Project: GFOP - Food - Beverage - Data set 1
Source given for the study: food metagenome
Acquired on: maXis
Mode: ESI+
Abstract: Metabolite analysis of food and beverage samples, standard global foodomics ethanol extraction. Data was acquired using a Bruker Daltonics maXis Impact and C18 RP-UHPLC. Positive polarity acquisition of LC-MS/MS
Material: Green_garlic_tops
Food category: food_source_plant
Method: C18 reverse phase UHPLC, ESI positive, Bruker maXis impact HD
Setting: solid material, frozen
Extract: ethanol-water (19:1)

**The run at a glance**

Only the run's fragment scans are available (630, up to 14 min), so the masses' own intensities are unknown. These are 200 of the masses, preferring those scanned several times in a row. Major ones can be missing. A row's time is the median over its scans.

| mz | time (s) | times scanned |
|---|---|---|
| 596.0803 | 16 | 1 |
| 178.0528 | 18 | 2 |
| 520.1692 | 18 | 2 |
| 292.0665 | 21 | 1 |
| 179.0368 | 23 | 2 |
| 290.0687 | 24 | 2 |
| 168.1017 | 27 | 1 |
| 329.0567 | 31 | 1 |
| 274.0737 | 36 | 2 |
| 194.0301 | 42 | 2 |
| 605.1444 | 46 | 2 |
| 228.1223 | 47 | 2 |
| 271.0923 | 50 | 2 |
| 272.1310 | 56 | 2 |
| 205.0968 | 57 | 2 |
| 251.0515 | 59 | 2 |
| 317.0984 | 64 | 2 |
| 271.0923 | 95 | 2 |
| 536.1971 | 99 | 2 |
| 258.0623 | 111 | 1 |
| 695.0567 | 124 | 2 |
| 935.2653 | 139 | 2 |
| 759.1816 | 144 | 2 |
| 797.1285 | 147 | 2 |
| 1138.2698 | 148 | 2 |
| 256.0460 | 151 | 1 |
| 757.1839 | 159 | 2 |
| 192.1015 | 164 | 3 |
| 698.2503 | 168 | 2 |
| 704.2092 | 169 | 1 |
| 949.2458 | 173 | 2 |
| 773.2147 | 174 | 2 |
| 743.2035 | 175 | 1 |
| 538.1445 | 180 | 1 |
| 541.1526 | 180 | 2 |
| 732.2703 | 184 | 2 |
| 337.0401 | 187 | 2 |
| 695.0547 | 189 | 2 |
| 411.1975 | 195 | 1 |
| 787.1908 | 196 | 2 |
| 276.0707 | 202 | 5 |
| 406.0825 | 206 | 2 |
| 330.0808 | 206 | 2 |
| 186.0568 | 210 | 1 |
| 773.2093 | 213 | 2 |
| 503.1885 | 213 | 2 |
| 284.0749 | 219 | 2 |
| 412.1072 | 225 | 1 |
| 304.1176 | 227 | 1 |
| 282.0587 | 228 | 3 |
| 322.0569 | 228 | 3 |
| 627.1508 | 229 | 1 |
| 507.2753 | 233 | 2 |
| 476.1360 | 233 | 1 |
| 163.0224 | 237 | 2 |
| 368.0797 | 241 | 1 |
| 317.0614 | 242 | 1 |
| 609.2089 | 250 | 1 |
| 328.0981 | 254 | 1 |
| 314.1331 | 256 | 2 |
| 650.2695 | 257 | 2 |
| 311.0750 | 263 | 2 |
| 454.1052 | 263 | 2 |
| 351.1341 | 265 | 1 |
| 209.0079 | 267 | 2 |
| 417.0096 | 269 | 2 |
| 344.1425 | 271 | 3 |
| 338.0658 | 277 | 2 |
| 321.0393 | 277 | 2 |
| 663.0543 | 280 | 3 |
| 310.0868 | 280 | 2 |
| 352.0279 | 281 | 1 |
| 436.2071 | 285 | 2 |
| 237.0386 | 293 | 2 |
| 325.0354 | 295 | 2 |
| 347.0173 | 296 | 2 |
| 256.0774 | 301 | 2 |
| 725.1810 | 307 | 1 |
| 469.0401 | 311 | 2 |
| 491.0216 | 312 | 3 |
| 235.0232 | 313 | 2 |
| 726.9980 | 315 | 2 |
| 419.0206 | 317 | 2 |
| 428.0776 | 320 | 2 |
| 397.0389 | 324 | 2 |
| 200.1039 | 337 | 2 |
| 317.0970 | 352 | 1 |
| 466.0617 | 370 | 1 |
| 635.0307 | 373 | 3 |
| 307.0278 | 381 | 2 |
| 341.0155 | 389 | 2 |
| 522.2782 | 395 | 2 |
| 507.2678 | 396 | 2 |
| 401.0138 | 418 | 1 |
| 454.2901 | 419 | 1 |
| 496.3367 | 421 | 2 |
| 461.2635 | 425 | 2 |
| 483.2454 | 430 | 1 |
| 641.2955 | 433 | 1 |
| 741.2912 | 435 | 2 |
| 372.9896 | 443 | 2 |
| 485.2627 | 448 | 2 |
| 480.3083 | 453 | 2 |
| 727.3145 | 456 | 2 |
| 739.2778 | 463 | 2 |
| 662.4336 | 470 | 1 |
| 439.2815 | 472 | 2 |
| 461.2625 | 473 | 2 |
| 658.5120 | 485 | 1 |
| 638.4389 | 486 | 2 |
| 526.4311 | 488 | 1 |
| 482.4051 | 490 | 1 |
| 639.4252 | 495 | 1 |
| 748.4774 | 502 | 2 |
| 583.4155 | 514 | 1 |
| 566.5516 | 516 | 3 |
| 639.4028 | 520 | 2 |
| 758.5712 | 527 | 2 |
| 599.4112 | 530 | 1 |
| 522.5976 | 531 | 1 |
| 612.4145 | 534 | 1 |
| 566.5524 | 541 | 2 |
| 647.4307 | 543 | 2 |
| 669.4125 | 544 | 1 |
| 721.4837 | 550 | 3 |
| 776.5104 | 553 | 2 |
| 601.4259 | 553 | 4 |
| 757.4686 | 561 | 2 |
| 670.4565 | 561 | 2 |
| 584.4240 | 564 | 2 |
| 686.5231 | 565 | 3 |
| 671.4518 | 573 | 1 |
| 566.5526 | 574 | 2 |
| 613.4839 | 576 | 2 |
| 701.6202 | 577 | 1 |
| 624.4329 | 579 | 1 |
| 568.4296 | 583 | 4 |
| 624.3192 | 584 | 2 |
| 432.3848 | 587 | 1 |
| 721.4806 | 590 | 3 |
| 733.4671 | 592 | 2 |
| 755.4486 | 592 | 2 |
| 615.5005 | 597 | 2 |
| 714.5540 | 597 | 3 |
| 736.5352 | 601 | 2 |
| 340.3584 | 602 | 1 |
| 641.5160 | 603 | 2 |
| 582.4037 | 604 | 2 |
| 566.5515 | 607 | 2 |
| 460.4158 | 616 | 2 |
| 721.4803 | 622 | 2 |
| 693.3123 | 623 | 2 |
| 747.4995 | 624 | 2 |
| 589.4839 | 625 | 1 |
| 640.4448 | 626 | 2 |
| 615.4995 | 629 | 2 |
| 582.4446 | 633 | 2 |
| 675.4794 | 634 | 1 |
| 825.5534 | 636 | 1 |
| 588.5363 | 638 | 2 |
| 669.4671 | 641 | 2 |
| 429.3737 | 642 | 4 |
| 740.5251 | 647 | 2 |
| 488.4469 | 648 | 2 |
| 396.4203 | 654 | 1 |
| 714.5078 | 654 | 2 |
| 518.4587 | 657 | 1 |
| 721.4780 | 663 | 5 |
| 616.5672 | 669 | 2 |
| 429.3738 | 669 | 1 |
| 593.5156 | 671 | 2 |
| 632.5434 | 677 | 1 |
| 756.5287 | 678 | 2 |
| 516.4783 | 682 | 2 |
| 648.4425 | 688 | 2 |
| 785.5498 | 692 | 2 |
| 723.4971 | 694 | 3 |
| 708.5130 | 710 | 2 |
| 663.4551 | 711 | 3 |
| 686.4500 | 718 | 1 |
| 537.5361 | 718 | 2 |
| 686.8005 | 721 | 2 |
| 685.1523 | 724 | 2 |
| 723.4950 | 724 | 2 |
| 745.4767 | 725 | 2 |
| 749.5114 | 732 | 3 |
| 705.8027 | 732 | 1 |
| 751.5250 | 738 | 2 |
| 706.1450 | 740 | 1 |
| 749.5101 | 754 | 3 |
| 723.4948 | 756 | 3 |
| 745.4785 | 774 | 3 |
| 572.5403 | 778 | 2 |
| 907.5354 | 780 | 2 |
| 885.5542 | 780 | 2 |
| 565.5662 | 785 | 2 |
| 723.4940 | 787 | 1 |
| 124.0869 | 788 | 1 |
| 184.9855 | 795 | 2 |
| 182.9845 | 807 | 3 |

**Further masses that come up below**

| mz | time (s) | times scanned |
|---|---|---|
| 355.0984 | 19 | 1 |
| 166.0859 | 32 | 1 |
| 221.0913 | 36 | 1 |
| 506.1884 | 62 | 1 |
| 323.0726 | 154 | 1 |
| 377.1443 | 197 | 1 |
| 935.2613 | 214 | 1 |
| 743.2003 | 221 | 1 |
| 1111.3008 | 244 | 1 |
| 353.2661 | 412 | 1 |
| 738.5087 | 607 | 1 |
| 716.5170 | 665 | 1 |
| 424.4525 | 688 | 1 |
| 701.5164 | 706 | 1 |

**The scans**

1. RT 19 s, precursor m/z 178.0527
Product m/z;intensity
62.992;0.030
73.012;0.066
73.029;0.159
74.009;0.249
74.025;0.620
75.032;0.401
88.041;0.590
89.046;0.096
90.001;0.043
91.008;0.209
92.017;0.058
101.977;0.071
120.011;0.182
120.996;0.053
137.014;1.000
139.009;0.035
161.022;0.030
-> [M+H]+ of C6H11NO3S. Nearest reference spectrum 2-amino-3-prop-2-enylsulfinylpropanoic acid, C=CCS(=O)CC(N)C(=O)O; the fit is partial, so an isomer is as likely.
Annotated peaks:
- 120.011 C3H6NO2S+ (loss of C3H6O)
- 92.017 C2H6NOS+ (loss of C4H6O2)
- 90.001 C2H4NOS+ (loss of C4H8O2)
- 88.041 C3H6NO2+ (loss of C3H6OS)
- 74.025 C2H4NO2+
- 73.029 C3H5O2+

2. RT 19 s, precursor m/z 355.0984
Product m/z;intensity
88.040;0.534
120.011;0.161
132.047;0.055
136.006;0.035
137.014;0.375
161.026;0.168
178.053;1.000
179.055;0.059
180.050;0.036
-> Elutes with scan 1, and together they fit one molecule, C6H11NO3S, as [M+H]+ there and [2M+H]+ here. [2M+H]+ of C6H11NO3S; a weak lead is 2-amino-3-prop-2-enylsulfinylpropanoic acid, C=CC[S+]([O-])CC(N)C(=O)O or something close to it. This ion alone may not settle the call. (p = 0.56).
Annotated peaks:
- 178.053 C6H12NO3S+
- 161.026 C6H9O3S+
- 132.047 C5H10NOS+
- 120.011 C3H6NO2S+
- 88.040 C3H6NO2+

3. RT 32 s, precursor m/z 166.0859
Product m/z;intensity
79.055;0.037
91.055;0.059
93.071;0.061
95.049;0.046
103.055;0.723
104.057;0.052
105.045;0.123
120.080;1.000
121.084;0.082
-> Neutral formula C9H11NO2 ([M+H]+); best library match Phenylalanine, SMILES NC(Cc1ccccc1)C(=O)O. A positional isomer or stereoisomer could give the same spectrum.
Annotated peaks:
- 120.080 C8H10N+ phenylalanine immonium
- 103.055 C8H7+ (loss of CH5NO2)
- 95.049 C6H7O+ (loss of C3H5NO)
- 93.071 C7H9+ (*Cc1ccccc1)
- 91.055 C7H7+ benzyl/tropylium
- 79.055 C6H7+ (*c1ccccc1)

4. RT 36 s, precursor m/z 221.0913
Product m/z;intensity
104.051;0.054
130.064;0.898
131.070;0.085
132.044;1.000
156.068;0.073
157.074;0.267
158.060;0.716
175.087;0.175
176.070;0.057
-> Tentatively Oxindolylalanine, NC(CC1C(=O)Nc2ccccc21)C(=O)O (C11H12N2O3, [M+H]+). (p = 0.55).
Annotated peaks:
- 176.070 C10H10NO2+ (loss of CH3NO)
- 175.087 C10H11N2O+ (loss of CH2O2)
- 158.060 C10H8NO+ (loss of CH5NO2)
- 157.074 C10H9N2+ (loss of CH2O2 + H2O)
- 132.044 C8H6NO+ (loss of C3H7NO2)
- 130.064 C9H8N+ (loss of C2H5NO3)
- 104.051 C7H6N+
Structure candidates for C11H12N2O3 [M+H]+, most likely first:
- Oxindolylalanine, NC(CC1C(=O)Nc2ccccc21)C(=O)O (0.55)
- O=C(O)C1CC2c3ccccc3NOC2N1 (0.06)
- O=C(O)C1CC2(O)c3ccccc3NC2N1 (0.05)
- other (0.34)

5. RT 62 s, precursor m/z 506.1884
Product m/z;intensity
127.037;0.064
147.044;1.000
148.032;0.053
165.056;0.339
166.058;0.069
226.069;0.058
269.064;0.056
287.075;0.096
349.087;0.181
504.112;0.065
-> [M+NH4]+ of C21H28O13; a weak lead is O=C(C=Cc1ccc(O)cc1)OCC1OC(O)C(OC2OC(CO)C(O)C(O)C2O)C(O)C1O or something close to it. (p = 0.66). Likely class: Cinnamic acids and derivatives.
Annotated peaks:
- 287.075 C12H15O8+
- 269.064 C12H13O7+
- 226.069 C10H12NO5+
- 165.056 C9H9O3+
- 147.044 C9H7O2+
- 127.037 C6H7O3+
Structure candidates for C21H28O13 [M+NH4]+, most likely first:
- O=C(C=Cc1ccc(O)cc1)OC1OC(COC2OC(CO)C(O)C(O)C2O)C(O)C(O)C1O (in silico) (0.07)
- O=C(C=Cc1ccc(O)cc1)OCC1OC(O)C(OC2OC(CO)C(O)C(O)C2O)C(O)C1O (0.07)
- O=C(C=Cc1ccc(O)cc1)OC1C(CO)OC(O)C(O)C1OC1OC(CO)C(O)C(O)C1O (0.04)
- other (0.82)

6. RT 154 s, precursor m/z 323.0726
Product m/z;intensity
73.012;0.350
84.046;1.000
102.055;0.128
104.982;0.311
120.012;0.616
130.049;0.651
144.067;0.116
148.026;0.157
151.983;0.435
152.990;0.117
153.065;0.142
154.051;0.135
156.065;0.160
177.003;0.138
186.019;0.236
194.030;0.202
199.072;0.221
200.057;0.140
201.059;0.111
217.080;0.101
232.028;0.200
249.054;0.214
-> Tentatively gamma-glutamyl-S-allylmercaptocysteine, C=CCSSCC(NC(=O)CCC(N)C(=O)O)C(=O)O (C11H18N2O5S2, [M+H]+). (p = 0.68).
Annotated peaks:
- 249.054 C8H13N2O5S+ (loss of C3H6S)
- 201.059 C9H13O3S+
- 199.072 C8H11N2O4+
- 194.030 C6H12NO2S2+
- 186.019 C7H8NO3S+
- 177.003 C6H9O2S2+
- 156.065 C7H10NO3+
- 153.065 C7H9N2O2+
- 151.983 C3H6NO2S2+
- 148.026 C5H10NS2+
- 144.067 C6H10NO3+
- 130.049 C5H8NO3+
- 120.012 C3H6NO2S+
- 102.055 C4H8NO2+
- 84.046 C4H6NO+
Structure candidates for C11H18N2O5S2 [M+H]+, most likely first:
- gamma-glutamyl-S-allylmercaptocysteine, C=CCSSCC(NC(=O)CCC(N)C(=O)O)C(=O)O (0.68)
- other (0.32)

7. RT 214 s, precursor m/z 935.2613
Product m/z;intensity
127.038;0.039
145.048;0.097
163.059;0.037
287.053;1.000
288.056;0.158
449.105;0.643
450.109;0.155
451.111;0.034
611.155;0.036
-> [M+H]+ of C39H50O26; a weak lead is O=c1c(OC2OC(CO)C(O)C(O)C2OC2OC(CO)C(O)C(O)C2OC2OC(CO)C(O)C(O)C2O)c(-c2ccc(O)cc2)oc2cc(OC3OC(CO)C(O)C(O)C3O)cc(O)c12 or something close to it. (p = 0.52).
Annotated peaks:
- 287.053 C15H11O6+
- 145.048 C6H9O4+

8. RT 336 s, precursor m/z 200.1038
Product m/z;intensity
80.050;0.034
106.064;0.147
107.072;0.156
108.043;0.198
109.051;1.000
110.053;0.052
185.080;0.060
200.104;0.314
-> [M+H]+ of C13H13NO; a weak lead is 3-(4-methylanilino)phenol, Cc1ccc(Nc2cccc(O)c2)cc1 or something close to it. (p = 0.51). Likely class: Benzene and substituted derivatives.
Annotated peaks:
- 200.104 C13H14NO+ precursor
- 108.043 C6H6NO+ (loss of C7H8)
- 106.064 C7H8N+ (loss of C6H6O)

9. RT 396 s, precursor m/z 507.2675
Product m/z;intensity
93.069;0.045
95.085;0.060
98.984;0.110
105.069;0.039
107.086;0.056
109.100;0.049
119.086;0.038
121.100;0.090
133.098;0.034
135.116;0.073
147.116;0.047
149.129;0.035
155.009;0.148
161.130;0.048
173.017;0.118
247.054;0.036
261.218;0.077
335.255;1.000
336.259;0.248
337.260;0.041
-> Probably LPG 18:3, C24H43O9P, as [M+H]+. (p = 0.75).
Annotated peaks:
- 335.255 C21H35O3+
- 261.218 C18H29O+
- 161.130 C12H17+
- 155.009 C3H8O5P+
- 147.116 C11H15+
- 135.116 C10H15+
- 121.100 C9H13+
- 109.100 C8H13+
- 107.086 C8H11+
- 98.984 H4O4P+
- 95.085 C7H11+
- 93.069 C7H9+

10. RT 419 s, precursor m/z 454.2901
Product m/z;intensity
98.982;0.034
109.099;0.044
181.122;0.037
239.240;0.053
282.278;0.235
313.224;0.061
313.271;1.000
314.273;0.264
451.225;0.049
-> Lipid: LPE 16:0 (C21H44NO7P, [M+H]+). Branching and the place of the chain on the backbone are not determined.
Annotated peaks:
- 313.271 C19H37O3+
- 282.278 C18H36NO+

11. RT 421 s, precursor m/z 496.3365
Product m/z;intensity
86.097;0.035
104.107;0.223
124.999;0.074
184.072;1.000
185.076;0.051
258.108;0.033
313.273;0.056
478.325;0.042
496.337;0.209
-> LPC 16:0, C24H50NO7P, [M+H]+; lysophosphatidylcholine by its class-specific fragments.
Annotated peaks:
- 496.337 C24H51NO7P+ precursor
- 478.325 C24H49NO6P+ (loss of H2O)
- 313.273 C19H37O3+
- 184.072 C5H15NO4P+
- 124.999 C2H6O4P+
- 104.107 C5H14NO+

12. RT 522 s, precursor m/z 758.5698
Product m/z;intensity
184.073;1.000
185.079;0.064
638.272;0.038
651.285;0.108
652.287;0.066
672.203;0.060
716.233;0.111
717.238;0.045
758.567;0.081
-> Fragments are those of a phosphatidylcholine. Mass fits PC 34:2, C42H80NO8P, as [M+H]+.

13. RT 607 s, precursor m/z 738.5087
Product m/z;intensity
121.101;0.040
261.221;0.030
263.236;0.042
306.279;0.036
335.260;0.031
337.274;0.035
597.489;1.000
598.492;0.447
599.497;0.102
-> Lipid: PE 36:5 (C41H72NO8P, [M+H]+).
Annotated peaks:
- 597.489 C39H65O4+
- 263.236 C18H31O+

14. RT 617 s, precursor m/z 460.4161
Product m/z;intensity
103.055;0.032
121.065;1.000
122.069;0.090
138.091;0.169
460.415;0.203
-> Neutral formula C30H53NO2 ([M+H]+); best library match N-Docosanoyltyramine, SMILES CCCCCCCCCCCCCCCCCCCCCC(=O)NCCc1ccc(O)cc1. Branching and double-bond position are not determined by this spectrum.
Annotated peaks:
- 460.415 C30H54NO2+ precursor
- 138.091 C8H12NO+
- 121.065 C8H9O+
- 103.055 C8H7+

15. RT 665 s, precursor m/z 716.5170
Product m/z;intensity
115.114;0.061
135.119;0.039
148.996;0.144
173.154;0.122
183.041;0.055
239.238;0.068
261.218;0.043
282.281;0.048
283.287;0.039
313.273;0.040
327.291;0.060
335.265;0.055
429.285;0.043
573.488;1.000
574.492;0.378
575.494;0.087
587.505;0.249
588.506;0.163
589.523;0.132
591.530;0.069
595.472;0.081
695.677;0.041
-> Probably PE 34:2, C39H74NO8P, as [M+H]+. (p = 0.74).
Annotated peaks:
- 595.472 C32H68O7P+
- 589.523 C38H69O4+
- 588.506 C34H71NO4P+
- 587.505 C38H67O4+
- 573.488 C37H65O4+
- 313.273 C19H37O3+
- 282.281 C18H36NO+
- 261.218 C18H29O+
- 239.238 C16H31O+
- 183.041 C5H12O5P+
- 173.154 C10H21O2+

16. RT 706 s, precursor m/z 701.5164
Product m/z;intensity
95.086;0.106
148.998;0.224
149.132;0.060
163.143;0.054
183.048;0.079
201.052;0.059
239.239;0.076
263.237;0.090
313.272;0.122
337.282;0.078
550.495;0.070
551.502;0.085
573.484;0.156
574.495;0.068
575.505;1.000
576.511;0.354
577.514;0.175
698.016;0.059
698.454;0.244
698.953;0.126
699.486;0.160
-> [M+H]+ of C39H73O8P; a weak lead is 1-palmitoyl-2-linoleoyl-glycero-3-phosphoethanol, CCCCCC=CCC=CCCCCCCCC(=O)OC(COC(=O)CCCCCCCCCCCCCCC)COP(=O)(O)OCC or something close to it. (p = 0.57).
Annotated peaks:
- 575.505 C37H67O4+
- 551.502 C35H67O4+
- 337.282 C18H42O3P+
- 313.272 C19H37O3+
- 263.237 C18H31O+
- 239.239 C16H31O+
- 149.132 C11H17+
- 148.998 C4H6O4P+
- 95.086 C7H11+

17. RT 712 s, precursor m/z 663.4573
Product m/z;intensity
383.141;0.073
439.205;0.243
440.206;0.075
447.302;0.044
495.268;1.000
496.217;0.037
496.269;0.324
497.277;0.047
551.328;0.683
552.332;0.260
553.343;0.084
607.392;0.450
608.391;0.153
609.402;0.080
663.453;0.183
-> Level 2: Tris(2,4-di-tert-butylphenyl)phosphate | C42H63O4P | [M+H]+ | C(C)(C)(C)c1ccc(OP(=O)(Oc2ccc(C(C)(C)C)cc2C(C)(C)C)Oc2ccc(C(C)(C)C)cc2C(C)(C)C)c(C(C)(C)C)c1.
Annotated peaks:
- 663.453 C42H64O4P+ precursor
- 609.402 C38H58O4P+ (loss of C4H6)
- 607.392 C38H56O4P+ (loss of C4H8)
- 551.328 C34H48O4P+
- 497.277 C30H42O4P+
- 495.268 C30H40O4P+
- 439.205 C26H32O4P+
- 383.141 C22H24O4P+

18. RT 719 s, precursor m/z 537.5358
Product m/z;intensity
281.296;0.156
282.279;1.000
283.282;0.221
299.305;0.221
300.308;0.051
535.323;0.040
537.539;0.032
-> [M+H]+ of C34H68N2O2; a weak lead is N-[2-(hexadecanoylamino)ethyl]hexadecanamide, CCCCCCCCCCCCCCCC(=O)NCCNC(=O)CCCCCCCCCCCCCCC or something close to it. (p = 0.68). Likely class: Fatty Acyls.
Annotated peaks:
- 537.539 C34H69N2O2+ precursor
- 299.305 C18H39N2O+
- 282.279 C18H36NO+
- 281.296 C18H37N2+

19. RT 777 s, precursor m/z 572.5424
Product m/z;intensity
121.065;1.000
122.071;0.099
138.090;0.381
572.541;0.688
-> [M+H]+ of C38H69NO2; probably N-[2-(4-hydroxyphenyl)ethyl]triacontanamide, CCCCCCCCCCCCCCCCCCCCCCCCCCCCCC(=O)NCCc1ccc(O)cc1 or a near isomer. (p = 0.85).
Annotated peaks:
- 572.541 C38H70NO2+ precursor
- 138.090 C8H12NO+
- 121.065 C8H9O+
Structure candidates for C38H69NO2 [M+H]+, most likely first:
- N-[2-(4-hydroxyphenyl)ethyl]triacontanamide, CCCCCCCCCCCCCCCCCCCCCCCCCCCCCC(=O)NCCc1ccc(O)cc1 (0.21)
- other (0.79)

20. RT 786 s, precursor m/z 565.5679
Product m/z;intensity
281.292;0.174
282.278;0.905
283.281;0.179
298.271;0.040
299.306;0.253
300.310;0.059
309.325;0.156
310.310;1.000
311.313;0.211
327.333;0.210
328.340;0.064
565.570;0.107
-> [M+H]+ of C36H72N2O2; probably N-[2-(hexadecanoylamino)ethyl]octadecanamide, CCCCCCCCCCCCCCCCCC(=O)NCCNC(=O)CCCCCCCCCCCCCCC or a near isomer. (p = 0.73). Likely class: Fatty Acyls.
Annotated peaks:
- 565.570 C36H73N2O2+ precursor
- 327.333 C20H43N2O+
- 310.310 C20H40NO+
- 309.325 C20H41N2+
- 299.306 C18H39N2O+
- 282.278 C18H36NO+
- 281.292 C18H37N2+

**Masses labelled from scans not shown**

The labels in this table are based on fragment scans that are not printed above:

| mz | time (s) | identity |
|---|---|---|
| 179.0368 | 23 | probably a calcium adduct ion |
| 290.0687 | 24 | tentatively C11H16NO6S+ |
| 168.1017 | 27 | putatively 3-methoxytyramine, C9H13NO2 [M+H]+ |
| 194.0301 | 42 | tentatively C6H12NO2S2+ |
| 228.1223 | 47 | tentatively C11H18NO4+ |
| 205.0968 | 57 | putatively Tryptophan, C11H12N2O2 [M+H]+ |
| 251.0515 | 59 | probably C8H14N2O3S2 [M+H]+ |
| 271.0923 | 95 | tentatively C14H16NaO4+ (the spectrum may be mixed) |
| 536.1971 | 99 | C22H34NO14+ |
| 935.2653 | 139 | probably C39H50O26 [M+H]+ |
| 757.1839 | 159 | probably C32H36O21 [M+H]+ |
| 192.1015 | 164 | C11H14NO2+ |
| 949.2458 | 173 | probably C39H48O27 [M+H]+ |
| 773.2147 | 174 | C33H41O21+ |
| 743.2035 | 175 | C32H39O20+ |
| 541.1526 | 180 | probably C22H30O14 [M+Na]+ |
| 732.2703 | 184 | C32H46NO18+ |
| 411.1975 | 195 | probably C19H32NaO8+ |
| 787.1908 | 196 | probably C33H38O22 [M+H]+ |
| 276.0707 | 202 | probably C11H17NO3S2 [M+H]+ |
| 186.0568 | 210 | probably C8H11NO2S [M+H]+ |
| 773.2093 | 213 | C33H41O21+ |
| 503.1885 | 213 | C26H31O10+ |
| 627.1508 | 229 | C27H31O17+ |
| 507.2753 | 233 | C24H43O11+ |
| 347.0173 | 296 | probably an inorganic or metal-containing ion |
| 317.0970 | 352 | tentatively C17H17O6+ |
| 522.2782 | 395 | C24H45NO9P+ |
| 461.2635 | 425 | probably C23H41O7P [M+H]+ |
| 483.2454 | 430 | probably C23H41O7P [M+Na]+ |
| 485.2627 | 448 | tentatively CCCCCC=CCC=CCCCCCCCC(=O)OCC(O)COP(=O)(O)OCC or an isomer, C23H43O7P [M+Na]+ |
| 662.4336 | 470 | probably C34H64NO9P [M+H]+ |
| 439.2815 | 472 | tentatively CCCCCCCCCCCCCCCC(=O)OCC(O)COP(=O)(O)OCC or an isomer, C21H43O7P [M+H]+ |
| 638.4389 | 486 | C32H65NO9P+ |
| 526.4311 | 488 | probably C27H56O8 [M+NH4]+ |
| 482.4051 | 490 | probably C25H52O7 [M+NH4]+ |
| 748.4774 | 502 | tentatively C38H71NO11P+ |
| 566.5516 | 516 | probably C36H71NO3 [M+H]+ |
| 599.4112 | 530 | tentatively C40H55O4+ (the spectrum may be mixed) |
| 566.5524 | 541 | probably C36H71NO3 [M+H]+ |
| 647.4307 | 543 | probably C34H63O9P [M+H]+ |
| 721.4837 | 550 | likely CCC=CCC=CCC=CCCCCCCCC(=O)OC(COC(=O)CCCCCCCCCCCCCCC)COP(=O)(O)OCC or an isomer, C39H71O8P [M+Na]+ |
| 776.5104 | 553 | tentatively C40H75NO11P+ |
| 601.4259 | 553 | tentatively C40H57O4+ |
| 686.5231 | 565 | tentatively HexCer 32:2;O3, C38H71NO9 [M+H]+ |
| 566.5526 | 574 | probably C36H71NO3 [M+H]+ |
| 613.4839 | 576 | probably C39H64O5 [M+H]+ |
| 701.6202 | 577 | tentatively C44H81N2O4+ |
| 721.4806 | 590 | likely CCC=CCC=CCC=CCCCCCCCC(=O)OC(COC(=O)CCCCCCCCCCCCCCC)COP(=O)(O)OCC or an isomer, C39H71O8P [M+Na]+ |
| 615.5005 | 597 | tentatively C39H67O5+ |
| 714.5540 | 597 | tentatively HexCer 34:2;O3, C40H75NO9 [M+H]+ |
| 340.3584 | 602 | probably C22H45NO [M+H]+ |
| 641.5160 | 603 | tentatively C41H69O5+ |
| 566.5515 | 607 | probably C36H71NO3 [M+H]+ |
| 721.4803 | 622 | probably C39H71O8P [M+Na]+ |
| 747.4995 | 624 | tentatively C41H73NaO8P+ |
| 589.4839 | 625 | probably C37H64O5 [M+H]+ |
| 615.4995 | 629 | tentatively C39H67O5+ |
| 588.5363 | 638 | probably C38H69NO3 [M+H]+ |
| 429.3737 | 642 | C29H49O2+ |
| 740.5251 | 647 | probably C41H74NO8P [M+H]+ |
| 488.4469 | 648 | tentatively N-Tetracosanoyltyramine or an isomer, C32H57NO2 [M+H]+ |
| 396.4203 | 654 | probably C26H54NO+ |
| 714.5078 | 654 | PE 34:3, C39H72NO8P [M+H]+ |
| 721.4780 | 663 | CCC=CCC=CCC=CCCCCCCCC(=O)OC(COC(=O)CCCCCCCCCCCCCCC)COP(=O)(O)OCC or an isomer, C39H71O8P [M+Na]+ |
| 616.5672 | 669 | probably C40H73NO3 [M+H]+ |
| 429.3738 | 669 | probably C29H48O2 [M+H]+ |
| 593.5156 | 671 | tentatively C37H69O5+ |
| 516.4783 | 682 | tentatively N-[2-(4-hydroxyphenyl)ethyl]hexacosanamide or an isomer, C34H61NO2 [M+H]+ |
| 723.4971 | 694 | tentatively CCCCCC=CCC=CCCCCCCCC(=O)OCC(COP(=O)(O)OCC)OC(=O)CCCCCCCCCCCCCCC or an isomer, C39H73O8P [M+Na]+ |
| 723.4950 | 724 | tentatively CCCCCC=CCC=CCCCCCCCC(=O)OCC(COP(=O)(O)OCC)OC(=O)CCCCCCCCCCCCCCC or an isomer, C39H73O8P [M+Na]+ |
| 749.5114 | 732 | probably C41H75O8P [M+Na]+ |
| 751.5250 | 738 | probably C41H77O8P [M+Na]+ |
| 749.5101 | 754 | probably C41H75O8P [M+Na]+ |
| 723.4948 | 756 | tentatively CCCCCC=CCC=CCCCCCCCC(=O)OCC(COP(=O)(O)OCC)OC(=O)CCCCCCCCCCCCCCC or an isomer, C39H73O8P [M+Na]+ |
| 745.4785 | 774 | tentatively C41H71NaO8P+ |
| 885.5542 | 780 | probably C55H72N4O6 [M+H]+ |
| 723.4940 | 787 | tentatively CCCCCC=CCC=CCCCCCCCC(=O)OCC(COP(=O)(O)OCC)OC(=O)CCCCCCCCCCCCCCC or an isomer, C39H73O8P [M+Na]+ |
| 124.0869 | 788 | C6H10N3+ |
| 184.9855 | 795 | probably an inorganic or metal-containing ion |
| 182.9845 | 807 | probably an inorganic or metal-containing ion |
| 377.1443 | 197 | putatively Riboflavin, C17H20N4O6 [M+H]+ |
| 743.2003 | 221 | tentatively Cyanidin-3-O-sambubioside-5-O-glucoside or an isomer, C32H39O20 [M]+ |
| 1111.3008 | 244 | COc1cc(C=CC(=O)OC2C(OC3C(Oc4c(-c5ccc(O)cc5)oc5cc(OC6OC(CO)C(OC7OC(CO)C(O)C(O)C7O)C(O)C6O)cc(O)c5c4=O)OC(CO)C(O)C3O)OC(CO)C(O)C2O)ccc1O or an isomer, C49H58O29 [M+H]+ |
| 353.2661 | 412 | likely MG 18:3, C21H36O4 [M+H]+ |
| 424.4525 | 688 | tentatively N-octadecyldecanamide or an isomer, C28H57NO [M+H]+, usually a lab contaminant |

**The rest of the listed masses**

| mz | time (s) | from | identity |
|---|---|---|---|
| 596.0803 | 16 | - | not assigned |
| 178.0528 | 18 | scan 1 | tentatively 2-amino-3-prop-2-enylsulfinylpropanoic acid or an isomer, C6H11NO3S [M+H]+ |
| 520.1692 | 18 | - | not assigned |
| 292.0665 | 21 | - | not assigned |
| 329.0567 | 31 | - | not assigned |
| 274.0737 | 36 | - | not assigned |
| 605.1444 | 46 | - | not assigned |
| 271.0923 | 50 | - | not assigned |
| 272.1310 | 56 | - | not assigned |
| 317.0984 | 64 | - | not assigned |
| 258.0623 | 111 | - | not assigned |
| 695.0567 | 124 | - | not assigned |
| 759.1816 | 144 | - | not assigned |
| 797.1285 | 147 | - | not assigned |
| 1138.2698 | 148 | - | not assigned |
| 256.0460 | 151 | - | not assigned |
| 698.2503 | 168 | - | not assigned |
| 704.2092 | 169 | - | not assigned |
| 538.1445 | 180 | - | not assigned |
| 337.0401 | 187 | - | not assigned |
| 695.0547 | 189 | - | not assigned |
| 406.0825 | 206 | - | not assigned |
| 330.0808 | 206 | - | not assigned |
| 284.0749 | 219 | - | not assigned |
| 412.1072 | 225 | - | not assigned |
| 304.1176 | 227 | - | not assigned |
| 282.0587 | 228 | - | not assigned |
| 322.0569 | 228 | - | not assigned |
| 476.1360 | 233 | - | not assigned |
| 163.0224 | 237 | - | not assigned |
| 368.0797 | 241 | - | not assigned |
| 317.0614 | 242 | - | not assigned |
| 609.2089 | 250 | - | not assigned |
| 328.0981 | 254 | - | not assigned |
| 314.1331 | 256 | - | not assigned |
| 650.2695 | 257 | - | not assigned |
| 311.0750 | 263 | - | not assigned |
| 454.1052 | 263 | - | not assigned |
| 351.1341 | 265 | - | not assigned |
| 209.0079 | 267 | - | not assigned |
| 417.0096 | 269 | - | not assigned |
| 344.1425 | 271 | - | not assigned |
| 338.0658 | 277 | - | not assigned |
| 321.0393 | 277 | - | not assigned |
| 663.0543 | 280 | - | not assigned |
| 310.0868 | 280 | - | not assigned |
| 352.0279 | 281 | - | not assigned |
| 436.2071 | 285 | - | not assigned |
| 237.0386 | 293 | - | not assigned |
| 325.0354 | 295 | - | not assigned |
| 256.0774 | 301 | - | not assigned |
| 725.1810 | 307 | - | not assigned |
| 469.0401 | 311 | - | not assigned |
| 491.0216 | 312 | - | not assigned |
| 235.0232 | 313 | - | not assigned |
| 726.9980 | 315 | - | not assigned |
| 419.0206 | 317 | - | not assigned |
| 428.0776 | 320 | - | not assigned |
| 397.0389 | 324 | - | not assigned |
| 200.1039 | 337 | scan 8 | tentatively 3-(4-methylanilino)phenol or an isomer, C13H13NO [M+H]+ |
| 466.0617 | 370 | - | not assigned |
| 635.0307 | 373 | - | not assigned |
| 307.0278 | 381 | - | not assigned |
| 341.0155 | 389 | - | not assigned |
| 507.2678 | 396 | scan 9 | likely LPG 18:3, C24H43O9P [M+H]+ |
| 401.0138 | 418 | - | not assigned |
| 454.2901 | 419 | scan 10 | LPE 16:0, C21H44NO7P [M+H]+ |
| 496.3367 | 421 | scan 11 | LPC 16:0, C24H50NO7P [M+H]+ |
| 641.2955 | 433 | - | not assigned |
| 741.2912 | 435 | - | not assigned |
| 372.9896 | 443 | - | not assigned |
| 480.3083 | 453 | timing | probably [M+NH4]+ of the molecule that gives 485.2627 (tentatively CCCCCC=CCC=CCCCCCCCC(=O)OCC(O)COP(=O)(O)OCC or an isomer) |
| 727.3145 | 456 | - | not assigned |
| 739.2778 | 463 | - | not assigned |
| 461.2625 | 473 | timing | probably [M+Na]+ of the molecule that gives 439.2815 (tentatively CCCCCCCCCCCCCCCC(=O)OCC(O)COP(=O)(O)OCC or an isomer) |
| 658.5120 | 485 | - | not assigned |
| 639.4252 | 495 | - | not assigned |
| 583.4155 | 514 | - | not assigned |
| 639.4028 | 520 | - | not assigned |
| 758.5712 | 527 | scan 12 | PC 34:2, C42H80NO8P [M+H]+ |
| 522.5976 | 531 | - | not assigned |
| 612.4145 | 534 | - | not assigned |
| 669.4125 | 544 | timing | probably [M+Na]+ of the molecule that gives 647.4307 (C34H63O9P) |
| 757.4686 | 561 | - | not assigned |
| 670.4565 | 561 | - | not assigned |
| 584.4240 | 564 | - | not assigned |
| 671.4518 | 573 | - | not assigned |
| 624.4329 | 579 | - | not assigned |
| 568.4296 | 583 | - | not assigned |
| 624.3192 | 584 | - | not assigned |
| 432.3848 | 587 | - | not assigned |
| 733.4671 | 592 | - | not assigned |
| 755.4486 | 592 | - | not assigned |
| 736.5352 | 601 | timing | probably [M+Na]+ of the molecule that gives 714.5540 (tentatively HexCer 34:2;O3) |
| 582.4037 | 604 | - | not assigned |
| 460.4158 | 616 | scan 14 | putatively N-Docosanoyltyramine or an isomer, C30H53NO2 [M+H]+ |
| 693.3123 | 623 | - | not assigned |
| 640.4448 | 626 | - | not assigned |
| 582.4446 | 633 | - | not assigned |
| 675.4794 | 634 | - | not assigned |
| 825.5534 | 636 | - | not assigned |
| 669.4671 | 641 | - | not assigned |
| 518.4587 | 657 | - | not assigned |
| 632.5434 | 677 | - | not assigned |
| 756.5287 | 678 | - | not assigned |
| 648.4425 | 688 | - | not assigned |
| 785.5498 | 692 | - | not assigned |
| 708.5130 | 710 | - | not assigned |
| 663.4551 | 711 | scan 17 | putatively Tris(2,4-di-tert-butylphenyl)phosphate, C42H63O4P [M+H]+, usually a lab contaminant |
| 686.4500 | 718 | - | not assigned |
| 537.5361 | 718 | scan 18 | tentatively N-[2-(hexadecanoylamino)ethyl]hexadecanamide or an isomer, C34H68N2O2 [M+H]+, usually a lab contaminant |
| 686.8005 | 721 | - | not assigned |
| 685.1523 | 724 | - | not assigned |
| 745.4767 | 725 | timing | probably [M+2Na-H]+ of the molecule that gives 723.4950 (C39H73O8P) |
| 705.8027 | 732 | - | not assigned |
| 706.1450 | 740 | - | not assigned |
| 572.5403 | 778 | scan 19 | likely N-[2-(4-hydroxyphenyl)ethyl]triacontanamide or an isomer, C38H69NO2 [M+H]+ |
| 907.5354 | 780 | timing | probably [M+Na]+ of the molecule that gives 885.5542 (C55H72N4O6) |
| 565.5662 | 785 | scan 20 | likely N-[2-(hexadecanoylamino)ethyl]octadecanamide or an isomer, C36H72N2O2 [M+H]+, usually a lab contaminant |
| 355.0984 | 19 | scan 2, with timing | probably [2M+H]+ of the molecule that gives 178.0528 (tentatively 2-amino-3-prop-2-enylsulfinylpropanoic acid or an isomer) |
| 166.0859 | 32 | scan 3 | putatively Phenylalanine, C9H11NO2 [M+H]+ |
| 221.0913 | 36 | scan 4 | tentatively Oxindolylalanine, C11H12N2O3 [M+H]+ |
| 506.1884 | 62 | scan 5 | tentatively O=C(C=Cc1ccc(O)cc1)OCC1OC(O)C(OC2OC(CO)C(O)C(O)C2O)C(O)C1O or an isomer, C21H28O13 [M+NH4]+ |
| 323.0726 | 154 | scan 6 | tentatively gamma-glutamyl-S-allylmercaptocysteine, C11H18N2O5S2 [M+H]+ |
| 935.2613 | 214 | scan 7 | tentatively O=c1c(OC2OC(CO)C(O)C(O)C2OC2OC(CO)C(O)C(O)C2OC2OC(CO)C(O)C(O)C2O)c(-c2ccc(O)cc2)oc2cc(OC3OC(CO)C(O)C(O)C3O)cc(O)c12 or an isomer, C39H50O26 [M+H]+ |
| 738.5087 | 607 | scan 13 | PE 36:5, C41H72NO8P [M+H]+ |
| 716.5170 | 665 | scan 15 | likely PE 34:2, C39H74NO8P [M+H]+ |
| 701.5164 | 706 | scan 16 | tentatively 1-palmitoyl-2-linoleoyl-glycero-3-phosphoethanol or an isomer, C39H73O8P [M+H]+ |

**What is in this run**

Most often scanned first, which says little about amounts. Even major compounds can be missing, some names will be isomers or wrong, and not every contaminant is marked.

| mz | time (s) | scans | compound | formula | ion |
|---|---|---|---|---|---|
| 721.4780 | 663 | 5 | CCC=CCC=CCC=CCCCCCCCC(=O)OC(COC(=O)CCCCCCCCCCCCCCC)COP(=O)(O)OCC or an isomer | C39H71O8P | [M+Na]+ |
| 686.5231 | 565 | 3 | tentatively HexCer 32:2;O3 | C38H71NO9 | [M+H]+ |
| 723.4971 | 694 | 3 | tentatively CCCCCC=CCC=CCCCCCCCC(=O)OCC(COP(=O)(O)OCC)OC(=O)CCCCCCCCCCCCCCC or an isomer | C39H73O8P | [M+Na]+ |
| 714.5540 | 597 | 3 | tentatively HexCer 34:2;O3 | C40H75NO9 | [M+H]+ |
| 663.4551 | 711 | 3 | putatively Tris(2,4-di-tert-butylphenyl)phosphate, usually a lab contaminant | C42H63O4P | [M+H]+ |
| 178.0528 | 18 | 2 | tentatively 2-amino-3-prop-2-enylsulfinylpropanoic acid or an isomer | C6H11NO3S | [M+H]+ |
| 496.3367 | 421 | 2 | LPC 16:0 | C24H50NO7P | [M+H]+ |
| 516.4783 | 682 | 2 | tentatively N-[2-(4-hydroxyphenyl)ethyl]hexacosanamide or an isomer | C34H61NO2 | [M+H]+ |
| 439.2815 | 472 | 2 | tentatively CCCCCCCCCCCCCCCC(=O)OCC(O)COP(=O)(O)OCC or an isomer | C21H43O7P | [M+H]+ |
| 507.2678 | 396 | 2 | likely LPG 18:3 | C24H43O9P | [M+H]+ |
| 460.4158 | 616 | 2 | putatively N-Docosanoyltyramine or an isomer | C30H53NO2 | [M+H]+ |
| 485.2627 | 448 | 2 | tentatively CCCCCC=CCC=CCCCCCCCC(=O)OCC(O)COP(=O)(O)OCC or an isomer | C23H43O7P | [M+Na]+ |
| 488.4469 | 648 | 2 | tentatively N-Tetracosanoyltyramine or an isomer | C32H57NO2 | [M+H]+ |
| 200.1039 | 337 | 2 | tentatively 3-(4-methylanilino)phenol or an isomer | C13H13NO | [M+H]+ |
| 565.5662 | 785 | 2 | likely N-[2-(hexadecanoylamino)ethyl]octadecanamide or an isomer, usually a lab contaminant | C36H72N2O2 | [M+H]+ |
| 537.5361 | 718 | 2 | tentatively N-[2-(hexadecanoylamino)ethyl]hexadecanamide or an isomer, usually a lab contaminant | C34H68N2O2 | [M+H]+ |
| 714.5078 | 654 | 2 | PE 34:3 | C39H72NO8P | [M+H]+ |
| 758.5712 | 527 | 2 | PC 34:2 | C42H80NO8P | [M+H]+ |
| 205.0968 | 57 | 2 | putatively Tryptophan | C11H12N2O2 | [M+H]+ |
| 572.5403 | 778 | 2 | likely N-[2-(4-hydroxyphenyl)ethyl]triacontanamide or an isomer | C38H69NO2 | [M+H]+ |
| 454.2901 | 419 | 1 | LPE 16:0 | C21H44NO7P | [M+H]+ |
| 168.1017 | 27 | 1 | putatively 3-methoxytyramine | C9H13NO2 | [M+H]+ |
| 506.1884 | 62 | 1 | tentatively O=C(C=Cc1ccc(O)cc1)OCC1OC(O)C(OC2OC(CO)C(O)C(O)C2O)C(O)C1O or an isomer | C21H28O13 | [M+NH4]+ |
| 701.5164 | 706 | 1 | tentatively 1-palmitoyl-2-linoleoyl-glycero-3-phosphoethanol or an isomer | C39H73O8P | [M+H]+ |
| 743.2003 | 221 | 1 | tentatively Cyanidin-3-O-sambubioside-5-O-glucoside or an isomer | C32H39O20 | [M]+ |
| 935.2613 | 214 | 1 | tentatively O=c1c(OC2OC(CO)C(O)C(O)C2OC2OC(CO)C(O)C(O)C2OC2OC(CO)C(O)C(O)C2O)c(-c2ccc(O)cc2)oc2cc(OC3OC(CO)C(O)C(O)C3O)cc(O)c12 or an isomer | C39H50O26 | [M+H]+ |
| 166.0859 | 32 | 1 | putatively Phenylalanine | C9H11NO2 | [M+H]+ |
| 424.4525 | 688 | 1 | tentatively N-octadecyldecanamide or an isomer, usually a lab contaminant | C28H57NO | [M+H]+ |
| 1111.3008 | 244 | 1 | COc1cc(C=CC(=O)OC2C(OC3C(Oc4c(-c5ccc(O)cc5)oc5cc(OC6OC(CO)C(OC7OC(CO)C(O)C(O)C7O)C(O)C6O)cc(O)c5c4=O)OC(CO)C(O)C3O)OC(CO)C(O)C2O)ccc1O or an isomer | C49H58O29 | [M+H]+ |
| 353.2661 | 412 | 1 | likely MG 18:3 | C21H36O4 | [M+H]+ |
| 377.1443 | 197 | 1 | putatively Riboflavin | C17H20N4O6 | [M+H]+ |
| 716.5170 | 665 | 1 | likely PE 34:2 | C39H74NO8P | [M+H]+ |
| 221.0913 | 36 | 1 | tentatively Oxindolylalanine | C11H12N2O3 | [M+H]+ |
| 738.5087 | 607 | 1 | PE 36:5 | C41H72NO8P | [M+H]+ |
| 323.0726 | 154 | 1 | tentatively gamma-glutamyl-S-allylmercaptocysteine | C11H18N2O5S2 | [M+H]+ |